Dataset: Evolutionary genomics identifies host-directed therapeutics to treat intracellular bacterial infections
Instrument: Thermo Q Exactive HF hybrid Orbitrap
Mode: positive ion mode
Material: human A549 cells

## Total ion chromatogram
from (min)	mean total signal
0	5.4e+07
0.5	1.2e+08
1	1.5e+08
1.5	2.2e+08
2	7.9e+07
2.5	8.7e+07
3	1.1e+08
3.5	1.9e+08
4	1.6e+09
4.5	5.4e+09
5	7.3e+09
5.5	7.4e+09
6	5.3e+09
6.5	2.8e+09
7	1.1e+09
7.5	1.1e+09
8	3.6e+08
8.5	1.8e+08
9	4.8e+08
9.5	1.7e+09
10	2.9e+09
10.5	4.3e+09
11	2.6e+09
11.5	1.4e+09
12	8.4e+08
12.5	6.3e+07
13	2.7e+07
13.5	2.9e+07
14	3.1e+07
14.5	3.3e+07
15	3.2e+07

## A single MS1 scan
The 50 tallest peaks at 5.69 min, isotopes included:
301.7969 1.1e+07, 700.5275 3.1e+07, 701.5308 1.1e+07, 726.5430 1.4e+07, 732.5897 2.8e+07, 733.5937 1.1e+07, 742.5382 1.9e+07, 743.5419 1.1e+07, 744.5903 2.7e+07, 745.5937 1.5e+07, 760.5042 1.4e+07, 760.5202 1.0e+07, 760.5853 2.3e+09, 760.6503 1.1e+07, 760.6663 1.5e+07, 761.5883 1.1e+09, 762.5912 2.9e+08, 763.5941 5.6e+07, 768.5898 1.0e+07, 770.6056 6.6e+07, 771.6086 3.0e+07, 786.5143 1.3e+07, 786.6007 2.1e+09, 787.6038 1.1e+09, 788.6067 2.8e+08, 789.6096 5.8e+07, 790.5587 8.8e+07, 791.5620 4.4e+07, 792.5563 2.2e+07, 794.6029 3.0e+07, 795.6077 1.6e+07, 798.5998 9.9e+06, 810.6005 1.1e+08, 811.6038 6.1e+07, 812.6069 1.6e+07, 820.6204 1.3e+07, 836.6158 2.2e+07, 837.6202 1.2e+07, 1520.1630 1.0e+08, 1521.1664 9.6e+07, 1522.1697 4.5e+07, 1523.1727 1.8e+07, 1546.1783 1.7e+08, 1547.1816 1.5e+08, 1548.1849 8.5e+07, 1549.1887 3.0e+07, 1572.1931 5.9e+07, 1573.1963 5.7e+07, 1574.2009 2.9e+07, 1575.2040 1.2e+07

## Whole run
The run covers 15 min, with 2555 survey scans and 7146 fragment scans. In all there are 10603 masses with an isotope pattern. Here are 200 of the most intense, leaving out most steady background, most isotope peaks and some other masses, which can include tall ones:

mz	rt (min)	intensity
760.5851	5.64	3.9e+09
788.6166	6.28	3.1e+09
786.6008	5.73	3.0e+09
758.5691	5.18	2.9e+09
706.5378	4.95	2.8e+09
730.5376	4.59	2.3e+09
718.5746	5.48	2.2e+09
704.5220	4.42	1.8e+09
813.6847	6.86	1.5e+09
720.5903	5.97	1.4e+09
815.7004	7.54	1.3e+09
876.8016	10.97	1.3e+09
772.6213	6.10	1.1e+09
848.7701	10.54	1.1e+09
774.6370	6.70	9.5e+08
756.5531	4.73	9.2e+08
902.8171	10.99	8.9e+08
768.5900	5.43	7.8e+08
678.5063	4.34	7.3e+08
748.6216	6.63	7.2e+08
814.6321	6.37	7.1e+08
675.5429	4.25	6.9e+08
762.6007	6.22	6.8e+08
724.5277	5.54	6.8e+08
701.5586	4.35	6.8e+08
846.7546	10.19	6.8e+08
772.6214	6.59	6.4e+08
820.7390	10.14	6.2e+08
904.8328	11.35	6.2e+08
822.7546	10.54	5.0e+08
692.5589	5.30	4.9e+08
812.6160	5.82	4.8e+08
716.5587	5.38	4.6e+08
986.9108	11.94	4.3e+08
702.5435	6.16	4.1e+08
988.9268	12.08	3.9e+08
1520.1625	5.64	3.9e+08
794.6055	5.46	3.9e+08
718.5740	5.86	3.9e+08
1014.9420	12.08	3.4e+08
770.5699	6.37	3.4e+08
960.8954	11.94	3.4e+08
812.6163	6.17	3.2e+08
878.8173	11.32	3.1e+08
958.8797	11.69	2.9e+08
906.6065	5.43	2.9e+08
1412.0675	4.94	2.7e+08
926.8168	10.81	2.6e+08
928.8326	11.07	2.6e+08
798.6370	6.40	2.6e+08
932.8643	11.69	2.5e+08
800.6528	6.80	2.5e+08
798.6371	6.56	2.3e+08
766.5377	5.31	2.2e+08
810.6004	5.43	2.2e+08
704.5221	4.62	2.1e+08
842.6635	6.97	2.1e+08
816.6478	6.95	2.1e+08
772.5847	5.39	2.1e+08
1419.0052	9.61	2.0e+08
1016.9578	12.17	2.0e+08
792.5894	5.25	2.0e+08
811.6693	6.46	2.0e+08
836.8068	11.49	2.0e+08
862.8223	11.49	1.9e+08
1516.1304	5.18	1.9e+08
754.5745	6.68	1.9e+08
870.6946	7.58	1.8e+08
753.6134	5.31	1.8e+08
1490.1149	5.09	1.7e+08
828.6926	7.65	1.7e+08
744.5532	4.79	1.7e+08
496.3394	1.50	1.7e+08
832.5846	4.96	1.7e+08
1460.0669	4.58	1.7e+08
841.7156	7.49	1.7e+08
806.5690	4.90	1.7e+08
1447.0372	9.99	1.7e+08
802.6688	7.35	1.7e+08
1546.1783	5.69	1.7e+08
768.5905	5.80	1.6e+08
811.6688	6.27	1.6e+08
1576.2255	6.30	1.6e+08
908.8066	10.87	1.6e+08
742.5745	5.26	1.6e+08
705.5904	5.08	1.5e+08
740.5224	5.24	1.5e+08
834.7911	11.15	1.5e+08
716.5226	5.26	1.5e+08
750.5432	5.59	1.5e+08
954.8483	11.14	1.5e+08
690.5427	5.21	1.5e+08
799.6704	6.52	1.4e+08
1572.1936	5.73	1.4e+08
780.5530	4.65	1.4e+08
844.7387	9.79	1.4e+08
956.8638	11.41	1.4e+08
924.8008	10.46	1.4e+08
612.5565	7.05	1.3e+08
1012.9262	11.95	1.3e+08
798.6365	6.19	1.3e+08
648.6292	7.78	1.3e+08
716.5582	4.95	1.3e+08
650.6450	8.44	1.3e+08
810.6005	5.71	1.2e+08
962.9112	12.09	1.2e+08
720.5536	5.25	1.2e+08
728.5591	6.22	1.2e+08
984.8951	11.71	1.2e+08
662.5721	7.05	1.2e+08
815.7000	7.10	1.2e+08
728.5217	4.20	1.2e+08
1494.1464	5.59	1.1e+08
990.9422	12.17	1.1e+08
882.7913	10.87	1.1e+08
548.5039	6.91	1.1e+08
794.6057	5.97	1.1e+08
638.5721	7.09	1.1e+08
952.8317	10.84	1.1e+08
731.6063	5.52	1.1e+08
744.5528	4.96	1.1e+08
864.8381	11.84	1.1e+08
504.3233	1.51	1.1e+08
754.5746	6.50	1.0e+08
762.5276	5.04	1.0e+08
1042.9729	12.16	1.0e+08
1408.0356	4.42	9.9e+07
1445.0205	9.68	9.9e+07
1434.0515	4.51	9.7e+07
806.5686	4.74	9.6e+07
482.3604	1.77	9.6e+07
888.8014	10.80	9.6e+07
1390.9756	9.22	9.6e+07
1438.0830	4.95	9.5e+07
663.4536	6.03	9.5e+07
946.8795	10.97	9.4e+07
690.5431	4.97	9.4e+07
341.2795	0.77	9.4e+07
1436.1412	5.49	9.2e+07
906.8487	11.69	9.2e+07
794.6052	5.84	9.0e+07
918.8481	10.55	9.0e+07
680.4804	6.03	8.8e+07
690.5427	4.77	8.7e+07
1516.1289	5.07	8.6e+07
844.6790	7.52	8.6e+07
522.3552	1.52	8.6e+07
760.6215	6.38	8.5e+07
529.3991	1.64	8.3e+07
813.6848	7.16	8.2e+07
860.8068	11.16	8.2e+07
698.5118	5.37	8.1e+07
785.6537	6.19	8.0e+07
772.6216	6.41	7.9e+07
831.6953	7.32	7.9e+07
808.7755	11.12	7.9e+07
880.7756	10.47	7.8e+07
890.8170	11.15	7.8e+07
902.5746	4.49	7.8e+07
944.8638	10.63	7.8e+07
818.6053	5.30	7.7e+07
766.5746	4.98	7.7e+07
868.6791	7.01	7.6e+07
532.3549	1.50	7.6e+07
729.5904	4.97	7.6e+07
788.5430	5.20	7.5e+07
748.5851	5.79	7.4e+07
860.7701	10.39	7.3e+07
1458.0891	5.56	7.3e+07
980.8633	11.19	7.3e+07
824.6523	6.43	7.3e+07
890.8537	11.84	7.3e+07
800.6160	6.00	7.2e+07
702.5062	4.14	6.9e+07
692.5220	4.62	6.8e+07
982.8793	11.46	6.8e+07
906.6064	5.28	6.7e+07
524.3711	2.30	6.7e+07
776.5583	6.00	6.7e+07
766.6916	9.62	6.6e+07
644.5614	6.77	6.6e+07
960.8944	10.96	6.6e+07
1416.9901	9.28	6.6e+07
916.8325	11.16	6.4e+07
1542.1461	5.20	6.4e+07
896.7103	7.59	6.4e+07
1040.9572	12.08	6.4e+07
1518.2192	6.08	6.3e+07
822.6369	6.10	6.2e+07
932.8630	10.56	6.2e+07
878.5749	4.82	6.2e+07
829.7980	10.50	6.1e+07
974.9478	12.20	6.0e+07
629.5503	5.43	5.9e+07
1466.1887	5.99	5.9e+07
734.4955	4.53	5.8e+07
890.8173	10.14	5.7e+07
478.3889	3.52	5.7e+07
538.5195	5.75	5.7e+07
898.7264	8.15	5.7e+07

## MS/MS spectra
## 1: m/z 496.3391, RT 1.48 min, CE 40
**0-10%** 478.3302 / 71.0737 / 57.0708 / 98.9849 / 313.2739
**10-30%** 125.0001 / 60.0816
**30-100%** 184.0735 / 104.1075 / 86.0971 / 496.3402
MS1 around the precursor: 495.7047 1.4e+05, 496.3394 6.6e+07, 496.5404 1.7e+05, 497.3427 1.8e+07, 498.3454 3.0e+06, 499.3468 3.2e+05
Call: [M+H]+ of LPC 16:0, C24H50NO7P (rule-based lipid annotation).
Peak formulas, by exact mass:
m/z 60.0816 C3H10N+
m/z 86.0971 C5H12N+
m/z 104.1075 C5H14NO+
m/z 125.0001 C2H6O4P+
m/z 184.0735 C5H15NO4P+
m/z 496.3402 C24H51NO7P+ (precursor)

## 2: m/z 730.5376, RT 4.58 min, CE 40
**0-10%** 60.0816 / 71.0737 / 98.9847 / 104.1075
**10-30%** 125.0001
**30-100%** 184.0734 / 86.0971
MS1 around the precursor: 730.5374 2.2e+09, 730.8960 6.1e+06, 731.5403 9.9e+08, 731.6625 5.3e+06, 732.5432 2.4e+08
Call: Level 3: PC 32:2 | C40H76NO8P | [M+H]+.
Peak formulas, by exact mass:
m/z 60.0816 C3H10N+
m/z 86.0971 C5H12N+
m/z 125.0001 C2H6O4P+

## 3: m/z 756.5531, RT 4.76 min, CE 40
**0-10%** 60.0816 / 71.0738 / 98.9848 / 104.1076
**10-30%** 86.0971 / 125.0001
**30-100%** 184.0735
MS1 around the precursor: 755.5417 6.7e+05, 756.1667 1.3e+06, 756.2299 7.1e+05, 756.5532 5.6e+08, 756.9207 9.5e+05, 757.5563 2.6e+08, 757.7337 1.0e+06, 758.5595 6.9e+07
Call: Level 3: PC 34:3 | C42H78NO8P | [M+H]+.
Peak formulas, by exact mass:
m/z 60.0816 C3H10N+
m/z 86.0971 C5H12N+
m/z 125.0001 C2H6O4P+
m/z 184.0735 C5H15NO4P+

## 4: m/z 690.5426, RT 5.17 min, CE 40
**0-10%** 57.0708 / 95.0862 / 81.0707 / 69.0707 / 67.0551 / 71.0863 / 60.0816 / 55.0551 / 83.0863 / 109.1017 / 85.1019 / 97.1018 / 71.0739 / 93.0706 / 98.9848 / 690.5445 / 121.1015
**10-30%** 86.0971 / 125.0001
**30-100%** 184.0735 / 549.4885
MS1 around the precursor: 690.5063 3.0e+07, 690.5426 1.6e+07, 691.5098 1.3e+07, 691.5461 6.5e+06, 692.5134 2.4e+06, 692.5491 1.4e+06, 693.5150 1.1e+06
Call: Lipid PC O-30:1 (C38H76NO7P, [M+H]+); chains and positions are not fixed.
Peak formulas, by exact mass:
m/z 55.0551 C4H7+
m/z 57.0708 C4H9+
m/z 60.0816 C3H10N+
m/z 67.0551 C5H7+
m/z 69.0707 C5H9+
m/z 71.0863 C5H11+
m/z 81.0707 C6H9+
m/z 83.0863 C6H11+
m/z 86.0971 C5H12N+
m/z 95.0862 C7H11+
m/z 125.0001 C2H6O4P+
m/z 184.0735 C5H15NO4P+
m/z 690.5445 C38H77NO7P+ (precursor)

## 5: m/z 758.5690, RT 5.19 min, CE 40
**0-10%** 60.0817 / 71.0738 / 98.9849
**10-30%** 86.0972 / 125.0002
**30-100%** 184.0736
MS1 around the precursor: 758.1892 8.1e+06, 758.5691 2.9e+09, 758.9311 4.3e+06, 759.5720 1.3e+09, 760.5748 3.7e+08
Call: PC 34:2, C42H80NO8P, [M+H]+; phosphatidylcholine by its class-specific fragments.
Peak formulas, by exact mass:
m/z 60.0817 C3H10N+
m/z 86.0972 C5H12N+
m/z 125.0002 C2H6O4P+
m/z 184.0736 C5H15NO4P+

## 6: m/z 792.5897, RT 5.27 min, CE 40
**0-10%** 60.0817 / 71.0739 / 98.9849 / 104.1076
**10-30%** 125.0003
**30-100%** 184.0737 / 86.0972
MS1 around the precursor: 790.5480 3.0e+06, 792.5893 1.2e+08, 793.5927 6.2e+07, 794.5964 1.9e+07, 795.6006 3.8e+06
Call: Lipid: PC O-38:6 (C46H82NO7P, [M+H]+).
Peak formulas, by exact mass:
m/z 60.0817 C3H10N+
m/z 86.0972 C5H12N+
m/z 125.0003 C2H6O4P+
m/z 184.0737 C5H15NO4P+

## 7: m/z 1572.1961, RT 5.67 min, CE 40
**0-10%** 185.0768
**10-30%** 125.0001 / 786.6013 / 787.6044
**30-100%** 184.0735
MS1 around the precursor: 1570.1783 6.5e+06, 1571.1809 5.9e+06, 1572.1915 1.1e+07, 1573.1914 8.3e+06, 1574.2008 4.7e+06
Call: Lipid PC 36:2 (C44H84NO8P, [2M+H]+); chains and positions are not fixed. This ion alone may not settle the call.
Peak formulas, by exact mass:
m/z 125.0001 C2H6O4P+
m/z 184.0735 C5H15NO4P+

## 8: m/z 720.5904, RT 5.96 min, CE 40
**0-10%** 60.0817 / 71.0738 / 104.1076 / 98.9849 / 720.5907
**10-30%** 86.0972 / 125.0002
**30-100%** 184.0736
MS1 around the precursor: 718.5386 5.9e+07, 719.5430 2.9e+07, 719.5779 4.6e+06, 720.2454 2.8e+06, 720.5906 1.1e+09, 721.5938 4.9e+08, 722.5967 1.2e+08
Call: Level 3: PC O-32:0 | C40H82NO7P | [M+H]+. Only the total of carbons and double bonds is known.
Peak formulas, by exact mass:
m/z 60.0817 C3H10N+
m/z 86.0972 C5H12N+
m/z 125.0002 C2H6O4P+
m/z 184.0736 C5H15NO4P+
m/z 720.5907 C40H83NO7P+ (precursor)

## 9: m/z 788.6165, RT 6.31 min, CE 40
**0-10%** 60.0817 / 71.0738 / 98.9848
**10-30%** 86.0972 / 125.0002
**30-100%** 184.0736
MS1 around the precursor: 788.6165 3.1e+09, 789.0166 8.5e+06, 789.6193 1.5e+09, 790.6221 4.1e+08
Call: PC 36:1, C44H86NO8P, [M+H]+; phosphatidylcholine by its class-specific fragments.
Peak formulas, by exact mass:
m/z 60.0817 C3H10N+
m/z 86.0972 C5H12N+
m/z 125.0002 C2H6O4P+
m/z 184.0736 C5H15NO4P+

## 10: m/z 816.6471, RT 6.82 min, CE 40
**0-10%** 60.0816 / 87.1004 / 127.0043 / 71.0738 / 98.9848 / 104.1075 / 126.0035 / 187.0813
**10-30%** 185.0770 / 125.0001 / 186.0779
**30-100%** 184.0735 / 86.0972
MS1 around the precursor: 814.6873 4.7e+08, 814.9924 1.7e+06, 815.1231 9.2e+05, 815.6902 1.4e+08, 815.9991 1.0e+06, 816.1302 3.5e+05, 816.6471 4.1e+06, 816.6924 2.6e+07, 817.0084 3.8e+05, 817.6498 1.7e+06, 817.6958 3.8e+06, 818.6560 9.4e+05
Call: Lipid PC 38:1 (C46H90NO8P, [M+H]+); chains and positions are not fixed.
Peak formulas, by exact mass:
m/z 60.0816 C3H10N+
m/z 86.0972 C5H12N+
m/z 125.0001 C2H6O4P+
m/z 184.0735 C5H15NO4P+

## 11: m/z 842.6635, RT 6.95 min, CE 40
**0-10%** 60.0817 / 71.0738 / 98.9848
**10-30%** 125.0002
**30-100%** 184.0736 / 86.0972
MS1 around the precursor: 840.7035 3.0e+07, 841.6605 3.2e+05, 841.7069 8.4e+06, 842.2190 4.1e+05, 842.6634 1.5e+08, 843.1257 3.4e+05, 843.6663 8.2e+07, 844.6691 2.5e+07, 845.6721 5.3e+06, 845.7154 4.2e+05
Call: [M+H]+ of PC 40:2, C48H92NO8P (rule-based lipid annotation).
Peak formulas, by exact mass:
m/z 60.0817 C3H10N+
m/z 86.0972 C5H12N+
m/z 125.0002 C2H6O4P+
m/z 184.0736 C5H15NO4P+

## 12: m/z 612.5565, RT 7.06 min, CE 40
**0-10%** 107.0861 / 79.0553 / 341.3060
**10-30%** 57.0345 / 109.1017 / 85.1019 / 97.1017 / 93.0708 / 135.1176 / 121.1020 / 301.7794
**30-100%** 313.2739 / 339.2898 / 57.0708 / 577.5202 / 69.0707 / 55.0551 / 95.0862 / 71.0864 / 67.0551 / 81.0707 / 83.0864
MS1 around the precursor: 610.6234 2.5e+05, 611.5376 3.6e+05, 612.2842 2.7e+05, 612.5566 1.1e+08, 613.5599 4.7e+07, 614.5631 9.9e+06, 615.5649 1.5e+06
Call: diacylglycerol; DG 16:0_18:1; C37H70O5; [M+NH4]+.
Peak formulas, by exact mass:
m/z 55.0551 C4H7+
m/z 57.0345 C3H5O+
m/z 57.0708 C4H9+
m/z 67.0551 C5H7+
m/z 69.0707 C5H9+
m/z 71.0864 C5H11+
m/z 79.0553 C6H7+
m/z 81.0707 C6H9+
m/z 83.0864 C6H11+
m/z 85.1019 C6H13+
m/z 93.0708 C7H9+
m/z 95.0862 C7H11+
m/z 97.1017 C7H13+
m/z 107.0861 C8H11+
m/z 109.1017 C8H13+
m/z 121.1020 C9H13+
m/z 135.1176 C10H15+
m/z 341.3060 C21H41O3+

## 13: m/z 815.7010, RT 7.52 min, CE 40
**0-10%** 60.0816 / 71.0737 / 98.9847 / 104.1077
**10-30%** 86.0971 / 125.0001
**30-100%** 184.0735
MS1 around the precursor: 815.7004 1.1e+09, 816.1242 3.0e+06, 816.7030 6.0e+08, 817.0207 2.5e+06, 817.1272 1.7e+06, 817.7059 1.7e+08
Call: Lipid: SM 42:1;O2 (C47H95N2O6P, [M+H]+).
Peak formulas, by exact mass:
m/z 60.0816 C3H10N+
m/z 86.0971 C5H12N+
m/z 125.0001 C2H6O4P+
m/z 184.0735 C5H15NO4P+

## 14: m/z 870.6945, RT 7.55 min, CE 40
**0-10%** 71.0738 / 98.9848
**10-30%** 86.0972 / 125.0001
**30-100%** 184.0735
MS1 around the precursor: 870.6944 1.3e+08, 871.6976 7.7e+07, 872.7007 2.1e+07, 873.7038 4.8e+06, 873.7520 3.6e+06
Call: [M+H]+ of PC 42:2, C50H96NO8P (rule-based lipid annotation).
Peak formulas, by exact mass:
m/z 86.0972 C5H12N+
m/z 125.0001 C2H6O4P+
m/z 184.0735 C5H15NO4P+

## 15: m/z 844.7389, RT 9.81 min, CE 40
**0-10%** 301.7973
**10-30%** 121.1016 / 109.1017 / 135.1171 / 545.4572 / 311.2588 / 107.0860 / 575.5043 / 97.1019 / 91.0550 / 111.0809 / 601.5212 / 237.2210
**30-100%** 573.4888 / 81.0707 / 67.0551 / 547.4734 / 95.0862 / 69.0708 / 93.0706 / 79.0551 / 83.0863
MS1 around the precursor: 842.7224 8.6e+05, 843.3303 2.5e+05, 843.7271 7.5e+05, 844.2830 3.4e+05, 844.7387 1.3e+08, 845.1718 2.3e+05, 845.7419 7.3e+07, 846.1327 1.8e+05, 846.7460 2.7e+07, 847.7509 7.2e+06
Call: triacylglycerol; TG 50:4; C53H94O6; [M+NH4]+.
Peak formulas, by exact mass:
m/z 67.0551 C5H7+
m/z 69.0708 C5H9+
m/z 79.0551 C6H7+
m/z 81.0707 C6H9+
m/z 83.0863 C6H11+
m/z 91.0550 C7H7+
m/z 93.0706 C7H9+
m/z 95.0862 C7H11+
m/z 97.1019 C7H13+
m/z 107.0860 C8H11+
m/z 109.1017 C8H13+
m/z 111.0809 C7H11O+
m/z 121.1016 C9H13+
m/z 135.1171 C10H15+
m/z 311.2588 C19H35O3+
m/z 547.4734 C35H63O4+
m/z 601.5212 C39H69O4+

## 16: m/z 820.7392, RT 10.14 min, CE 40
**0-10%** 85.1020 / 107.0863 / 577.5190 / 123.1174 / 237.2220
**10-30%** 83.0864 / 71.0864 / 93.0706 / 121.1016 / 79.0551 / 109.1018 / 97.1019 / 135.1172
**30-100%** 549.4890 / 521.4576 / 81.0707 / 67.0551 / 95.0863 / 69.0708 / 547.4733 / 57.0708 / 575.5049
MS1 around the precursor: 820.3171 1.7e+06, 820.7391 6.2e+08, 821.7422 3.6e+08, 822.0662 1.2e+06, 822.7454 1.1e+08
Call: triacylglycerol; TG 48:2; C51H94O6; [M+NH4]+.
Peak formulas, by exact mass:
m/z 57.0708 C4H9+
m/z 67.0551 C5H7+
m/z 69.0708 C5H9+
m/z 71.0864 C5H11+
m/z 79.0551 C6H7+
m/z 81.0707 C6H9+
m/z 83.0864 C6H11+
m/z 85.1020 C6H13+
m/z 93.0706 C7H9+
m/z 95.0863 C7H11+
m/z 97.1019 C7H13+
m/z 107.0863 C8H11+
m/z 109.1018 C8H13+
m/z 121.1016 C9H13+
m/z 123.1174 C9H15+
m/z 135.1172 C10H15+
m/z 237.2220 C16H29O+
m/z 575.5049 C37H67O4+

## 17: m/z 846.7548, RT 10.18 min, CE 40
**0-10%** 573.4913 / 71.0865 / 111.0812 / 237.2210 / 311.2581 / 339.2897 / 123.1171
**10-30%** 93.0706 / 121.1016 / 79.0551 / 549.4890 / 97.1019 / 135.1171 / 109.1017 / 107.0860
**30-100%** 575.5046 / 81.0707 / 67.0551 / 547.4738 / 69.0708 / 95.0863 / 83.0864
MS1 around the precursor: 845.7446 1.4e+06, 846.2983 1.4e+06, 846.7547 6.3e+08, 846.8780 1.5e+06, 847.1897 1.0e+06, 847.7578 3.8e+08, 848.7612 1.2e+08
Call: Lipid: TG 50:3 (C53H96O6, [M+NH4]+).
Peak formulas, by exact mass:
m/z 67.0551 C5H7+
m/z 69.0708 C5H9+
m/z 71.0865 C5H11+
m/z 79.0551 C6H7+
m/z 81.0707 C6H9+
m/z 83.0864 C6H11+
m/z 93.0706 C7H9+
m/z 95.0863 C7H11+
m/z 97.1019 C7H13+
m/z 107.0860 C8H11+
m/z 109.1017 C8H13+
m/z 111.0812 C7H11O+
m/z 121.1016 C9H13+
m/z 123.1171 C9H15+
m/z 135.1171 C10H15+
m/z 547.4738 C35H63O4+
m/z 549.4890 C35H65O4+
m/z 573.4913 C37H65O4+

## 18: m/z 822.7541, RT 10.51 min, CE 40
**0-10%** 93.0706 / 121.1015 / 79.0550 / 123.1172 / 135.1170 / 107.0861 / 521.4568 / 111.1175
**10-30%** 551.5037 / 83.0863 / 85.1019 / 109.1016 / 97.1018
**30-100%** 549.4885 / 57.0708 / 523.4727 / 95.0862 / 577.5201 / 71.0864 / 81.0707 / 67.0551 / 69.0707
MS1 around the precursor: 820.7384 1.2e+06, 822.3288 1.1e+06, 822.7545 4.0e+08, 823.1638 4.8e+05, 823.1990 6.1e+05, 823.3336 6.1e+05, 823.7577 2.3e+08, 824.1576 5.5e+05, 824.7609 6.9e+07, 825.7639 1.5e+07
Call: Level 3: TG 48:1 | C51H96O6 | [M+NH4]+.
Peak formulas, by exact mass:
m/z 57.0708 C4H9+
m/z 67.0551 C5H7+
m/z 69.0707 C5H9+
m/z 71.0864 C5H11+
m/z 79.0550 C6H7+
m/z 81.0707 C6H9+
m/z 83.0863 C6H11+
m/z 85.1019 C6H13+
m/z 93.0706 C7H9+
m/z 95.0862 C7H11+
m/z 97.1018 C7H13+
m/z 107.0861 C8H11+
m/z 109.1016 C8H13+
m/z 121.1015 C9H13+
m/z 123.1172 C9H15+
m/z 135.1170 C10H15+

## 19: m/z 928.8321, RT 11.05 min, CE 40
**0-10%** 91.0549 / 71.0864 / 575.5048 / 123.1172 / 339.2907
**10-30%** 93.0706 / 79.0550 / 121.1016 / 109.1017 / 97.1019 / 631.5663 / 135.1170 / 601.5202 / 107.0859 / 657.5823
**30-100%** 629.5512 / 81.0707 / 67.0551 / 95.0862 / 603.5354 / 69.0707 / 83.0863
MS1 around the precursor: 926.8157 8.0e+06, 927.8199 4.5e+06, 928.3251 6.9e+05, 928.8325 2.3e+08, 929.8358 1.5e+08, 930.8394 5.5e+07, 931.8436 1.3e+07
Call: triacylglycerol; TG 56:4; C59H106O6; [M+NH4]+.
Peak formulas, by exact mass:
m/z 67.0551 C5H7+
m/z 69.0707 C5H9+
m/z 71.0864 C5H11+
m/z 79.0550 C6H7+
m/z 81.0707 C6H9+
m/z 83.0863 C6H11+
m/z 91.0549 C7H7+
m/z 93.0706 C7H9+
m/z 95.0862 C7H11+
m/z 97.1019 C7H13+
m/z 107.0859 C8H11+
m/z 109.1017 C8H13+
m/z 121.1016 C9H13+
m/z 123.1172 C9H15+
m/z 135.1170 C10H15+
m/z 339.2907 C21H39O3+
m/z 575.5048 C37H67O4+

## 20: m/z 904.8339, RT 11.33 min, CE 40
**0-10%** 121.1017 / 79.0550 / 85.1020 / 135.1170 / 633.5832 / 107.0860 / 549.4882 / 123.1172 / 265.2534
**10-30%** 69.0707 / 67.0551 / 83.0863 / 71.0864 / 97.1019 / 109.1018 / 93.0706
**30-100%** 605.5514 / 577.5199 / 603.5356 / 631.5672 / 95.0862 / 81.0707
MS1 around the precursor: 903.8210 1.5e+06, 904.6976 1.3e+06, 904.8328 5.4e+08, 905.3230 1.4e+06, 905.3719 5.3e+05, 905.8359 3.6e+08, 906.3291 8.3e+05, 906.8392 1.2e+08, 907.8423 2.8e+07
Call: triacylglycerol; TG 54:2; C57H106O6; [M+NH4]+.
Peak formulas, by exact mass:
m/z 67.0551 C5H7+
m/z 69.0707 C5H9+
m/z 71.0864 C5H11+
m/z 79.0550 C6H7+
m/z 81.0707 C6H9+
m/z 83.0863 C6H11+
m/z 85.1020 C6H13+
m/z 93.0706 C7H9+
m/z 95.0862 C7H11+
m/z 97.1019 C7H13+
m/z 107.0860 C8H11+
m/z 109.1018 C8H13+
m/z 121.1017 C9H13+
m/z 123.1172 C9H15+
m/z 135.1170 C10H15+
m/z 633.5832 C41H77O4+

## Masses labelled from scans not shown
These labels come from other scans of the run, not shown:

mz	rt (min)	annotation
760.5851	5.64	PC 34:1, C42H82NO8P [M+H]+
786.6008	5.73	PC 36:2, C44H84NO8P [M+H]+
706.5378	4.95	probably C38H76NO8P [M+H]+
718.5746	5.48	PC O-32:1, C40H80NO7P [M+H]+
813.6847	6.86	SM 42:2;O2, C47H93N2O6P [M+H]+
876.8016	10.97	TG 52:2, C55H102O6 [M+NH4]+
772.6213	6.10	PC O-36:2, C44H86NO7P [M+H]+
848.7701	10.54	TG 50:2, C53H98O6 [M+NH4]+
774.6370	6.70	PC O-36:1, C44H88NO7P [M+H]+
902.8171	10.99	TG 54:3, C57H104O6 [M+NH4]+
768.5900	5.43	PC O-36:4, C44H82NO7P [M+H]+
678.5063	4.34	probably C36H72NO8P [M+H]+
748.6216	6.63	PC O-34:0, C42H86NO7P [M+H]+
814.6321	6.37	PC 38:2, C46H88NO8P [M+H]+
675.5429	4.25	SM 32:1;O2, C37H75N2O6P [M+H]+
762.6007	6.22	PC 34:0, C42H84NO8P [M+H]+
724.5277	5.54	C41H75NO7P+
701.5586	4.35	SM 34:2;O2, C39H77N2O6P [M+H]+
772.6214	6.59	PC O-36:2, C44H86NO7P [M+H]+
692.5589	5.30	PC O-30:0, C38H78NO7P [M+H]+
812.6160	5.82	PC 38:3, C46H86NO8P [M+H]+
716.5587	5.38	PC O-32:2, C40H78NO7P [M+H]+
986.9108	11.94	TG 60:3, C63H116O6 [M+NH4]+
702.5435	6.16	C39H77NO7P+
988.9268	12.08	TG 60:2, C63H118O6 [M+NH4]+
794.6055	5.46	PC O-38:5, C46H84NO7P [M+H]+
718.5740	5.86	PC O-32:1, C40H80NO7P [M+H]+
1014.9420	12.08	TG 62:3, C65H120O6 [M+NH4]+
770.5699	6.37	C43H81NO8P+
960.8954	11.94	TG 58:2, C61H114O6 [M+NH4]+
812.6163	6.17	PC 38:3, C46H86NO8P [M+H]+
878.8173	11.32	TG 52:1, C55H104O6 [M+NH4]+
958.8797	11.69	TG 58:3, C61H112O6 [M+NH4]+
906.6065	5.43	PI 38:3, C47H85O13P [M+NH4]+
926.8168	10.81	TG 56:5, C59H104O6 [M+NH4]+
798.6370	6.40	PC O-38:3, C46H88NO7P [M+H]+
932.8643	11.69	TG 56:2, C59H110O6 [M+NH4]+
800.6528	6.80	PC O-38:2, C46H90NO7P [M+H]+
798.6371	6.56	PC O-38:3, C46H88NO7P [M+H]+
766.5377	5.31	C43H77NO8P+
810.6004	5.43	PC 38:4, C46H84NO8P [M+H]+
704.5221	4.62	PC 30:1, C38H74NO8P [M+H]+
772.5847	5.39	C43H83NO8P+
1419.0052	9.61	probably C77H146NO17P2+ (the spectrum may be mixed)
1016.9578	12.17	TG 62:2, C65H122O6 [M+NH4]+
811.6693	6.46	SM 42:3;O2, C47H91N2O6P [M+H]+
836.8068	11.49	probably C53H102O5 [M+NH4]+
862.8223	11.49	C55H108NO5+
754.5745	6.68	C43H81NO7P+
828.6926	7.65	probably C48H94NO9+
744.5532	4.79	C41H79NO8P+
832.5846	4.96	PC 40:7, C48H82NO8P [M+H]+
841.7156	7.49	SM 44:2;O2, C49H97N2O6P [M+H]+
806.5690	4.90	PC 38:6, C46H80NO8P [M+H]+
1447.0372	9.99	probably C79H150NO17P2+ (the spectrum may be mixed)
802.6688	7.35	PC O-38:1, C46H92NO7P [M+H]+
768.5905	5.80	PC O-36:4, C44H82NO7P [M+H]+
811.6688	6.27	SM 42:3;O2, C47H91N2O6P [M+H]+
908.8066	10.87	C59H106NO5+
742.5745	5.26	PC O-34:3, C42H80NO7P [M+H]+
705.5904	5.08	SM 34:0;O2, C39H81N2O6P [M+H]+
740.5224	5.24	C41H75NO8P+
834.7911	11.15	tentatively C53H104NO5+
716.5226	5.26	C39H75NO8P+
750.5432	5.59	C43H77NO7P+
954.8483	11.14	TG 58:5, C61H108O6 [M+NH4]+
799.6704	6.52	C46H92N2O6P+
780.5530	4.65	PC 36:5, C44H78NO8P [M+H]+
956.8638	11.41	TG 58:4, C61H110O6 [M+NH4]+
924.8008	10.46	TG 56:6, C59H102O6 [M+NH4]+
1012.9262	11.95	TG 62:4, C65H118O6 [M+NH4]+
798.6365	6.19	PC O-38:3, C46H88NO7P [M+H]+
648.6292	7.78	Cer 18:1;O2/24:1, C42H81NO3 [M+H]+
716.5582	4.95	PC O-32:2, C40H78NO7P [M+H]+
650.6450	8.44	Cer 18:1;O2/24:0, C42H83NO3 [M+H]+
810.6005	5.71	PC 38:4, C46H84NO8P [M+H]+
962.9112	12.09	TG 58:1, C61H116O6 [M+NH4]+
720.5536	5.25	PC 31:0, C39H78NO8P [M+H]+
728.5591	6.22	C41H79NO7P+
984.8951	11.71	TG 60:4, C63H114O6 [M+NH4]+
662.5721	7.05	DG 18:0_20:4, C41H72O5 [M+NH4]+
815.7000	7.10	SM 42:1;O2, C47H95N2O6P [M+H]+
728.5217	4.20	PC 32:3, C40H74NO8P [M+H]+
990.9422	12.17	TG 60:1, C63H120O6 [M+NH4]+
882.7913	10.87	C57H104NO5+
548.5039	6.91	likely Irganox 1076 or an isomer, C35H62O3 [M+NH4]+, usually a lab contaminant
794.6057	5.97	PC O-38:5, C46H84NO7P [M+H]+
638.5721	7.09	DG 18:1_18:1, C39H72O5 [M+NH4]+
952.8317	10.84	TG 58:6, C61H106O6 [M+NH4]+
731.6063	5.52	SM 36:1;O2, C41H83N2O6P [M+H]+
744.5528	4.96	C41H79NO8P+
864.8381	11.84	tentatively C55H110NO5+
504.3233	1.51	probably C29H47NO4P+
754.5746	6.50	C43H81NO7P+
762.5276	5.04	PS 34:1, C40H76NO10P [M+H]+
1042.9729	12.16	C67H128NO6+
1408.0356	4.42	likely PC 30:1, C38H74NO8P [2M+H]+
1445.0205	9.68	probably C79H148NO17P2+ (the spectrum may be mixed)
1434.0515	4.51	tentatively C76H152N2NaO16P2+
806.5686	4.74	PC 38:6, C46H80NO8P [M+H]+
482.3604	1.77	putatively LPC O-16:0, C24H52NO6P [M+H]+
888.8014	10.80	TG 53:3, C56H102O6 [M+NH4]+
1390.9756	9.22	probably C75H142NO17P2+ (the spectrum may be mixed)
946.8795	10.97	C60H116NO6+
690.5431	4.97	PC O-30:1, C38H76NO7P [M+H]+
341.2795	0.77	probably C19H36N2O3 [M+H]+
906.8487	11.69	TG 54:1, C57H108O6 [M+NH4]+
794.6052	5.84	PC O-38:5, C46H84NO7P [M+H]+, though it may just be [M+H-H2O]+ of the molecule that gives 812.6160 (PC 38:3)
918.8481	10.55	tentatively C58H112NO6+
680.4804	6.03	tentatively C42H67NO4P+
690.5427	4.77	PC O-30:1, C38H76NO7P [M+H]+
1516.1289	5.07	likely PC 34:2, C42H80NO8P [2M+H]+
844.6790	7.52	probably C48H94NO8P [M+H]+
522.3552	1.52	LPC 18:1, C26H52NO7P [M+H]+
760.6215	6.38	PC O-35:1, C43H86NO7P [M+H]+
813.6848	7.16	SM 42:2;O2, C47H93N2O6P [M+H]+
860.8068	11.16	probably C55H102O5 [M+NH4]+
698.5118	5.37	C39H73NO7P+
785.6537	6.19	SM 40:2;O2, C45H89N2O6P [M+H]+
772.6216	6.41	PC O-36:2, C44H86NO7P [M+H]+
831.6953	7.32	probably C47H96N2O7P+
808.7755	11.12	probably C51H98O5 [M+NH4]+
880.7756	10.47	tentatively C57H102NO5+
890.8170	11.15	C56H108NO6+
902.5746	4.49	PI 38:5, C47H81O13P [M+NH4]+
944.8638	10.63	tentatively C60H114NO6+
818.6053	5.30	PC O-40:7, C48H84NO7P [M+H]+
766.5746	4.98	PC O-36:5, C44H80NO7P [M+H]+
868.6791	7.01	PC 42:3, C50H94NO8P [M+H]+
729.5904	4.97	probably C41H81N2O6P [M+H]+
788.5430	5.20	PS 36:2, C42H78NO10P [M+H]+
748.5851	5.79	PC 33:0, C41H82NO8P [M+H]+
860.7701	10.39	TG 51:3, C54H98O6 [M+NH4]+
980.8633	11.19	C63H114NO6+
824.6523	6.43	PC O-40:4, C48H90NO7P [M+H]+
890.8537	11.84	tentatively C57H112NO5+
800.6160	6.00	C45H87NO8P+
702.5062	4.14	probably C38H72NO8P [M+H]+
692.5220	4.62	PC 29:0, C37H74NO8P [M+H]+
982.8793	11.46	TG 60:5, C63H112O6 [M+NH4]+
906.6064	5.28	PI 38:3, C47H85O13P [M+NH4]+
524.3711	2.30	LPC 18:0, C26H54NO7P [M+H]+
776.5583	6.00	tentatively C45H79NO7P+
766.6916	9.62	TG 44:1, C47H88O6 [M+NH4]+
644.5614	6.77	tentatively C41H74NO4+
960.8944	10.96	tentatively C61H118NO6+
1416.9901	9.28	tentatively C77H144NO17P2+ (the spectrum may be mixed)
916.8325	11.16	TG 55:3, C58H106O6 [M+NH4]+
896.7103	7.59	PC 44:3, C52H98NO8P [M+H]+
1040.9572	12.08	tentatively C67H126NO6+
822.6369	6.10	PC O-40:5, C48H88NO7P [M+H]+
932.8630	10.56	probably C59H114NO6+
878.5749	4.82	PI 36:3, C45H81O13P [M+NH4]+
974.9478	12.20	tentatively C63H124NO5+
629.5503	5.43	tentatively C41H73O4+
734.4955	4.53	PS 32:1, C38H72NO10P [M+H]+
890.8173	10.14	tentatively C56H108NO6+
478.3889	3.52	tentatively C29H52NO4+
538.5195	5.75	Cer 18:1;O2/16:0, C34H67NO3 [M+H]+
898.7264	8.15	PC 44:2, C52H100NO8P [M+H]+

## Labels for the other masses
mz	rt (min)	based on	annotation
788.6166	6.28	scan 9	PC 36:1, C44H86NO8P [M+H]+
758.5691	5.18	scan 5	PC 34:2, C42H80NO8P [M+H]+
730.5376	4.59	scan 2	PC 32:2, C40H76NO8P [M+H]+
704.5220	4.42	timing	probably [M+H]+ of the molecule that gives 1408.0356 (likely PC 30:1)
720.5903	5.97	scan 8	PC O-32:0, C40H82NO7P [M+H]+
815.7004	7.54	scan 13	SM 42:1;O2, C47H95N2O6P [M+H]+
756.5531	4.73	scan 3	PC 34:3, C42H78NO8P [M+H]+
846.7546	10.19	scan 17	TG 50:3, C53H96O6 [M+NH4]+
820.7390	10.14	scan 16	TG 48:2, C51H94O6 [M+NH4]+
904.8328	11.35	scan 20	TG 54:2, C57H106O6 [M+NH4]+
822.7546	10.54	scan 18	TG 48:1, C51H96O6 [M+NH4]+
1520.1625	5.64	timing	probably [2M+H]+ of the molecule that gives 760.5851 (PC 34:1)
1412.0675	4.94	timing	probably [2M+H]+ of the molecule that gives 706.5378 (C38H76NO8P)
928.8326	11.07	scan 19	TG 56:4, C59H106O6 [M+NH4]+
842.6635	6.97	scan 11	PC 40:2, C48H92NO8P [M+H]+
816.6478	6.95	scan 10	PC 38:1, C46H90NO8P [M+H]+
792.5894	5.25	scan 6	PC O-38:6, C46H82NO7P [M+H]+
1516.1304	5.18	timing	probably [2M+H]+ of the molecule that gives 758.5691 (PC 34:2)
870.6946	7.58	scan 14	PC 42:2, C50H96NO8P [M+H]+
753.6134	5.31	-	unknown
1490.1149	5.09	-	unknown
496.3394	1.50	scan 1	LPC 16:0, C24H50NO7P [M+H]+
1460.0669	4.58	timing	probably [2M+H]+ of the molecule that gives 730.5376 (PC 32:2)
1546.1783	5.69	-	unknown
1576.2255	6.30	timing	probably [2M+H]+ of the molecule that gives 788.6166 (PC 36:1)
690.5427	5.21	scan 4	PC O-30:1, C38H76NO7P [M+H]+
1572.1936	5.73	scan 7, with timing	probably [2M+H]+ of the molecule that gives 786.6008 (PC 36:2)
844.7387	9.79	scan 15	TG 50:4, C53H94O6 [M+NH4]+
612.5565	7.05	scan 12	DG 16:0_18:1, C37H70O5 [M+NH4]+
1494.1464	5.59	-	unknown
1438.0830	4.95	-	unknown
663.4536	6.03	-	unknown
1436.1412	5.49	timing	probably [2M+H]+ of the molecule that gives 718.5746 (PC O-32:1)
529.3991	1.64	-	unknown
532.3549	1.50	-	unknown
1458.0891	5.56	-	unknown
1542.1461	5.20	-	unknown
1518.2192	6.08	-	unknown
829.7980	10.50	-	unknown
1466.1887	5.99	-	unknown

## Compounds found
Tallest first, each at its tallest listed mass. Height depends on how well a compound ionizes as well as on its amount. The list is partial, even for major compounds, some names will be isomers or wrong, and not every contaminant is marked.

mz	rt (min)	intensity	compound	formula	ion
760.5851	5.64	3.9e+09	PC 34:1	C42H82NO8P	[M+H]+
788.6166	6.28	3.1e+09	PC 36:1	C44H86NO8P	[M+H]+
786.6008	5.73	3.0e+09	PC 36:2	C44H84NO8P	[M+H]+
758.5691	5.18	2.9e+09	PC 34:2	C42H80NO8P	[M+H]+
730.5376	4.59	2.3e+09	PC 32:2	C40H76NO8P	[M+H]+
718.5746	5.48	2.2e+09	PC O-32:1	C40H80NO7P	[M+H]+
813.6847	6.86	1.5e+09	SM 42:2;O2	C47H93N2O6P	[M+H]+
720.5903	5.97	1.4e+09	PC O-32:0	C40H82NO7P	[M+H]+
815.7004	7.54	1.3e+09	SM 42:1;O2	C47H95N2O6P	[M+H]+
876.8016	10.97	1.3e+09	TG 52:2	C55H102O6	[M+NH4]+
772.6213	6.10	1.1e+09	PC O-36:2	C44H86NO7P	[M+H]+
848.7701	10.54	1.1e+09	TG 50:2	C53H98O6	[M+NH4]+
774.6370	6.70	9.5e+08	PC O-36:1	C44H88NO7P	[M+H]+
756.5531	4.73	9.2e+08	PC 34:3	C42H78NO8P	[M+H]+
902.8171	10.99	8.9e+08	TG 54:3	C57H104O6	[M+NH4]+
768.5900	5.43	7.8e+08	PC O-36:4	C44H82NO7P	[M+H]+
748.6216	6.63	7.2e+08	PC O-34:0	C42H86NO7P	[M+H]+
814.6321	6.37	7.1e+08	PC 38:2	C46H88NO8P	[M+H]+
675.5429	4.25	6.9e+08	SM 32:1;O2	C37H75N2O6P	[M+H]+
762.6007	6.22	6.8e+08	PC 34:0	C42H84NO8P	[M+H]+
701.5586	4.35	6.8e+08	SM 34:2;O2	C39H77N2O6P	[M+H]+
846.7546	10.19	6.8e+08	TG 50:3	C53H96O6	[M+NH4]+
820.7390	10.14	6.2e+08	TG 48:2	C51H94O6	[M+NH4]+
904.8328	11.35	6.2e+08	TG 54:2	C57H106O6	[M+NH4]+
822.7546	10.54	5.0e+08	TG 48:1	C51H96O6	[M+NH4]+
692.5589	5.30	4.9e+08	PC O-30:0	C38H78NO7P	[M+H]+
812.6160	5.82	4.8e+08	PC 38:3	C46H86NO8P	[M+H]+
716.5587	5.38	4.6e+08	PC O-32:2	C40H78NO7P	[M+H]+
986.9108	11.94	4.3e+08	TG 60:3	C63H116O6	[M+NH4]+
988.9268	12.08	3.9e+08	TG 60:2	C63H118O6	[M+NH4]+
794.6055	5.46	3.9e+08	PC O-38:5	C46H84NO7P	[M+H]+
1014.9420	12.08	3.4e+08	TG 62:3	C65H120O6	[M+NH4]+
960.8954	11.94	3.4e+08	TG 58:2	C61H114O6	[M+NH4]+
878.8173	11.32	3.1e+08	TG 52:1	C55H104O6	[M+NH4]+
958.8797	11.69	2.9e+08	TG 58:3	C61H112O6	[M+NH4]+
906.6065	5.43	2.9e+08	PI 38:3	C47H85O13P	[M+NH4]+
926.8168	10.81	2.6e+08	TG 56:5	C59H104O6	[M+NH4]+
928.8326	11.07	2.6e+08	TG 56:4	C59H106O6	[M+NH4]+
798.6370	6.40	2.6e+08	PC O-38:3	C46H88NO7P	[M+H]+
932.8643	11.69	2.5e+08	TG 56:2	C59H110O6	[M+NH4]+
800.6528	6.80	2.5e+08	PC O-38:2	C46H90NO7P	[M+H]+
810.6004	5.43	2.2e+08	PC 38:4	C46H84NO8P	[M+H]+
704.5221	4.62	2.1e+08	PC 30:1	C38H74NO8P	[M+H]+
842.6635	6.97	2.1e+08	PC 40:2	C48H92NO8P	[M+H]+
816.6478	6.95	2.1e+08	PC 38:1	C46H90NO8P	[M+H]+
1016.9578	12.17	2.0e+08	TG 62:2	C65H122O6	[M+NH4]+
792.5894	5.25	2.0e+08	PC O-38:6	C46H82NO7P	[M+H]+
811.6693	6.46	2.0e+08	SM 42:3;O2	C47H91N2O6P	[M+H]+
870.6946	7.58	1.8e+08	PC 42:2	C50H96NO8P	[M+H]+
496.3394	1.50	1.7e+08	LPC 16:0	C24H50NO7P	[M+H]+
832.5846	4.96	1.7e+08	PC 40:7	C48H82NO8P	[M+H]+
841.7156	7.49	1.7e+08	SM 44:2;O2	C49H97N2O6P	[M+H]+
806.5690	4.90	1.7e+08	PC 38:6	C46H80NO8P	[M+H]+
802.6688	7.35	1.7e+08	PC O-38:1	C46H92NO7P	[M+H]+
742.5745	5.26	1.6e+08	PC O-34:3	C42H80NO7P	[M+H]+
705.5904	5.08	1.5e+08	SM 34:0;O2	C39H81N2O6P	[M+H]+
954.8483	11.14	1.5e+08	TG 58:5	C61H108O6	[M+NH4]+
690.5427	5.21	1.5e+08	PC O-30:1	C38H76NO7P	[M+H]+
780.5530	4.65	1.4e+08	PC 36:5	C44H78NO8P	[M+H]+
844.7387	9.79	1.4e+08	TG 50:4	C53H94O6	[M+NH4]+
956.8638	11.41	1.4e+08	TG 58:4	C61H110O6	[M+NH4]+
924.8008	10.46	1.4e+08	TG 56:6	C59H102O6	[M+NH4]+
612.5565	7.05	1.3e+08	DG 16:0_18:1	C37H70O5	[M+NH4]+
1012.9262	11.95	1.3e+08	TG 62:4	C65H118O6	[M+NH4]+
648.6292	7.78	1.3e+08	Cer 18:1;O2/24:1	C42H81NO3	[M+H]+
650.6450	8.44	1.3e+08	Cer 18:1;O2/24:0	C42H83NO3	[M+H]+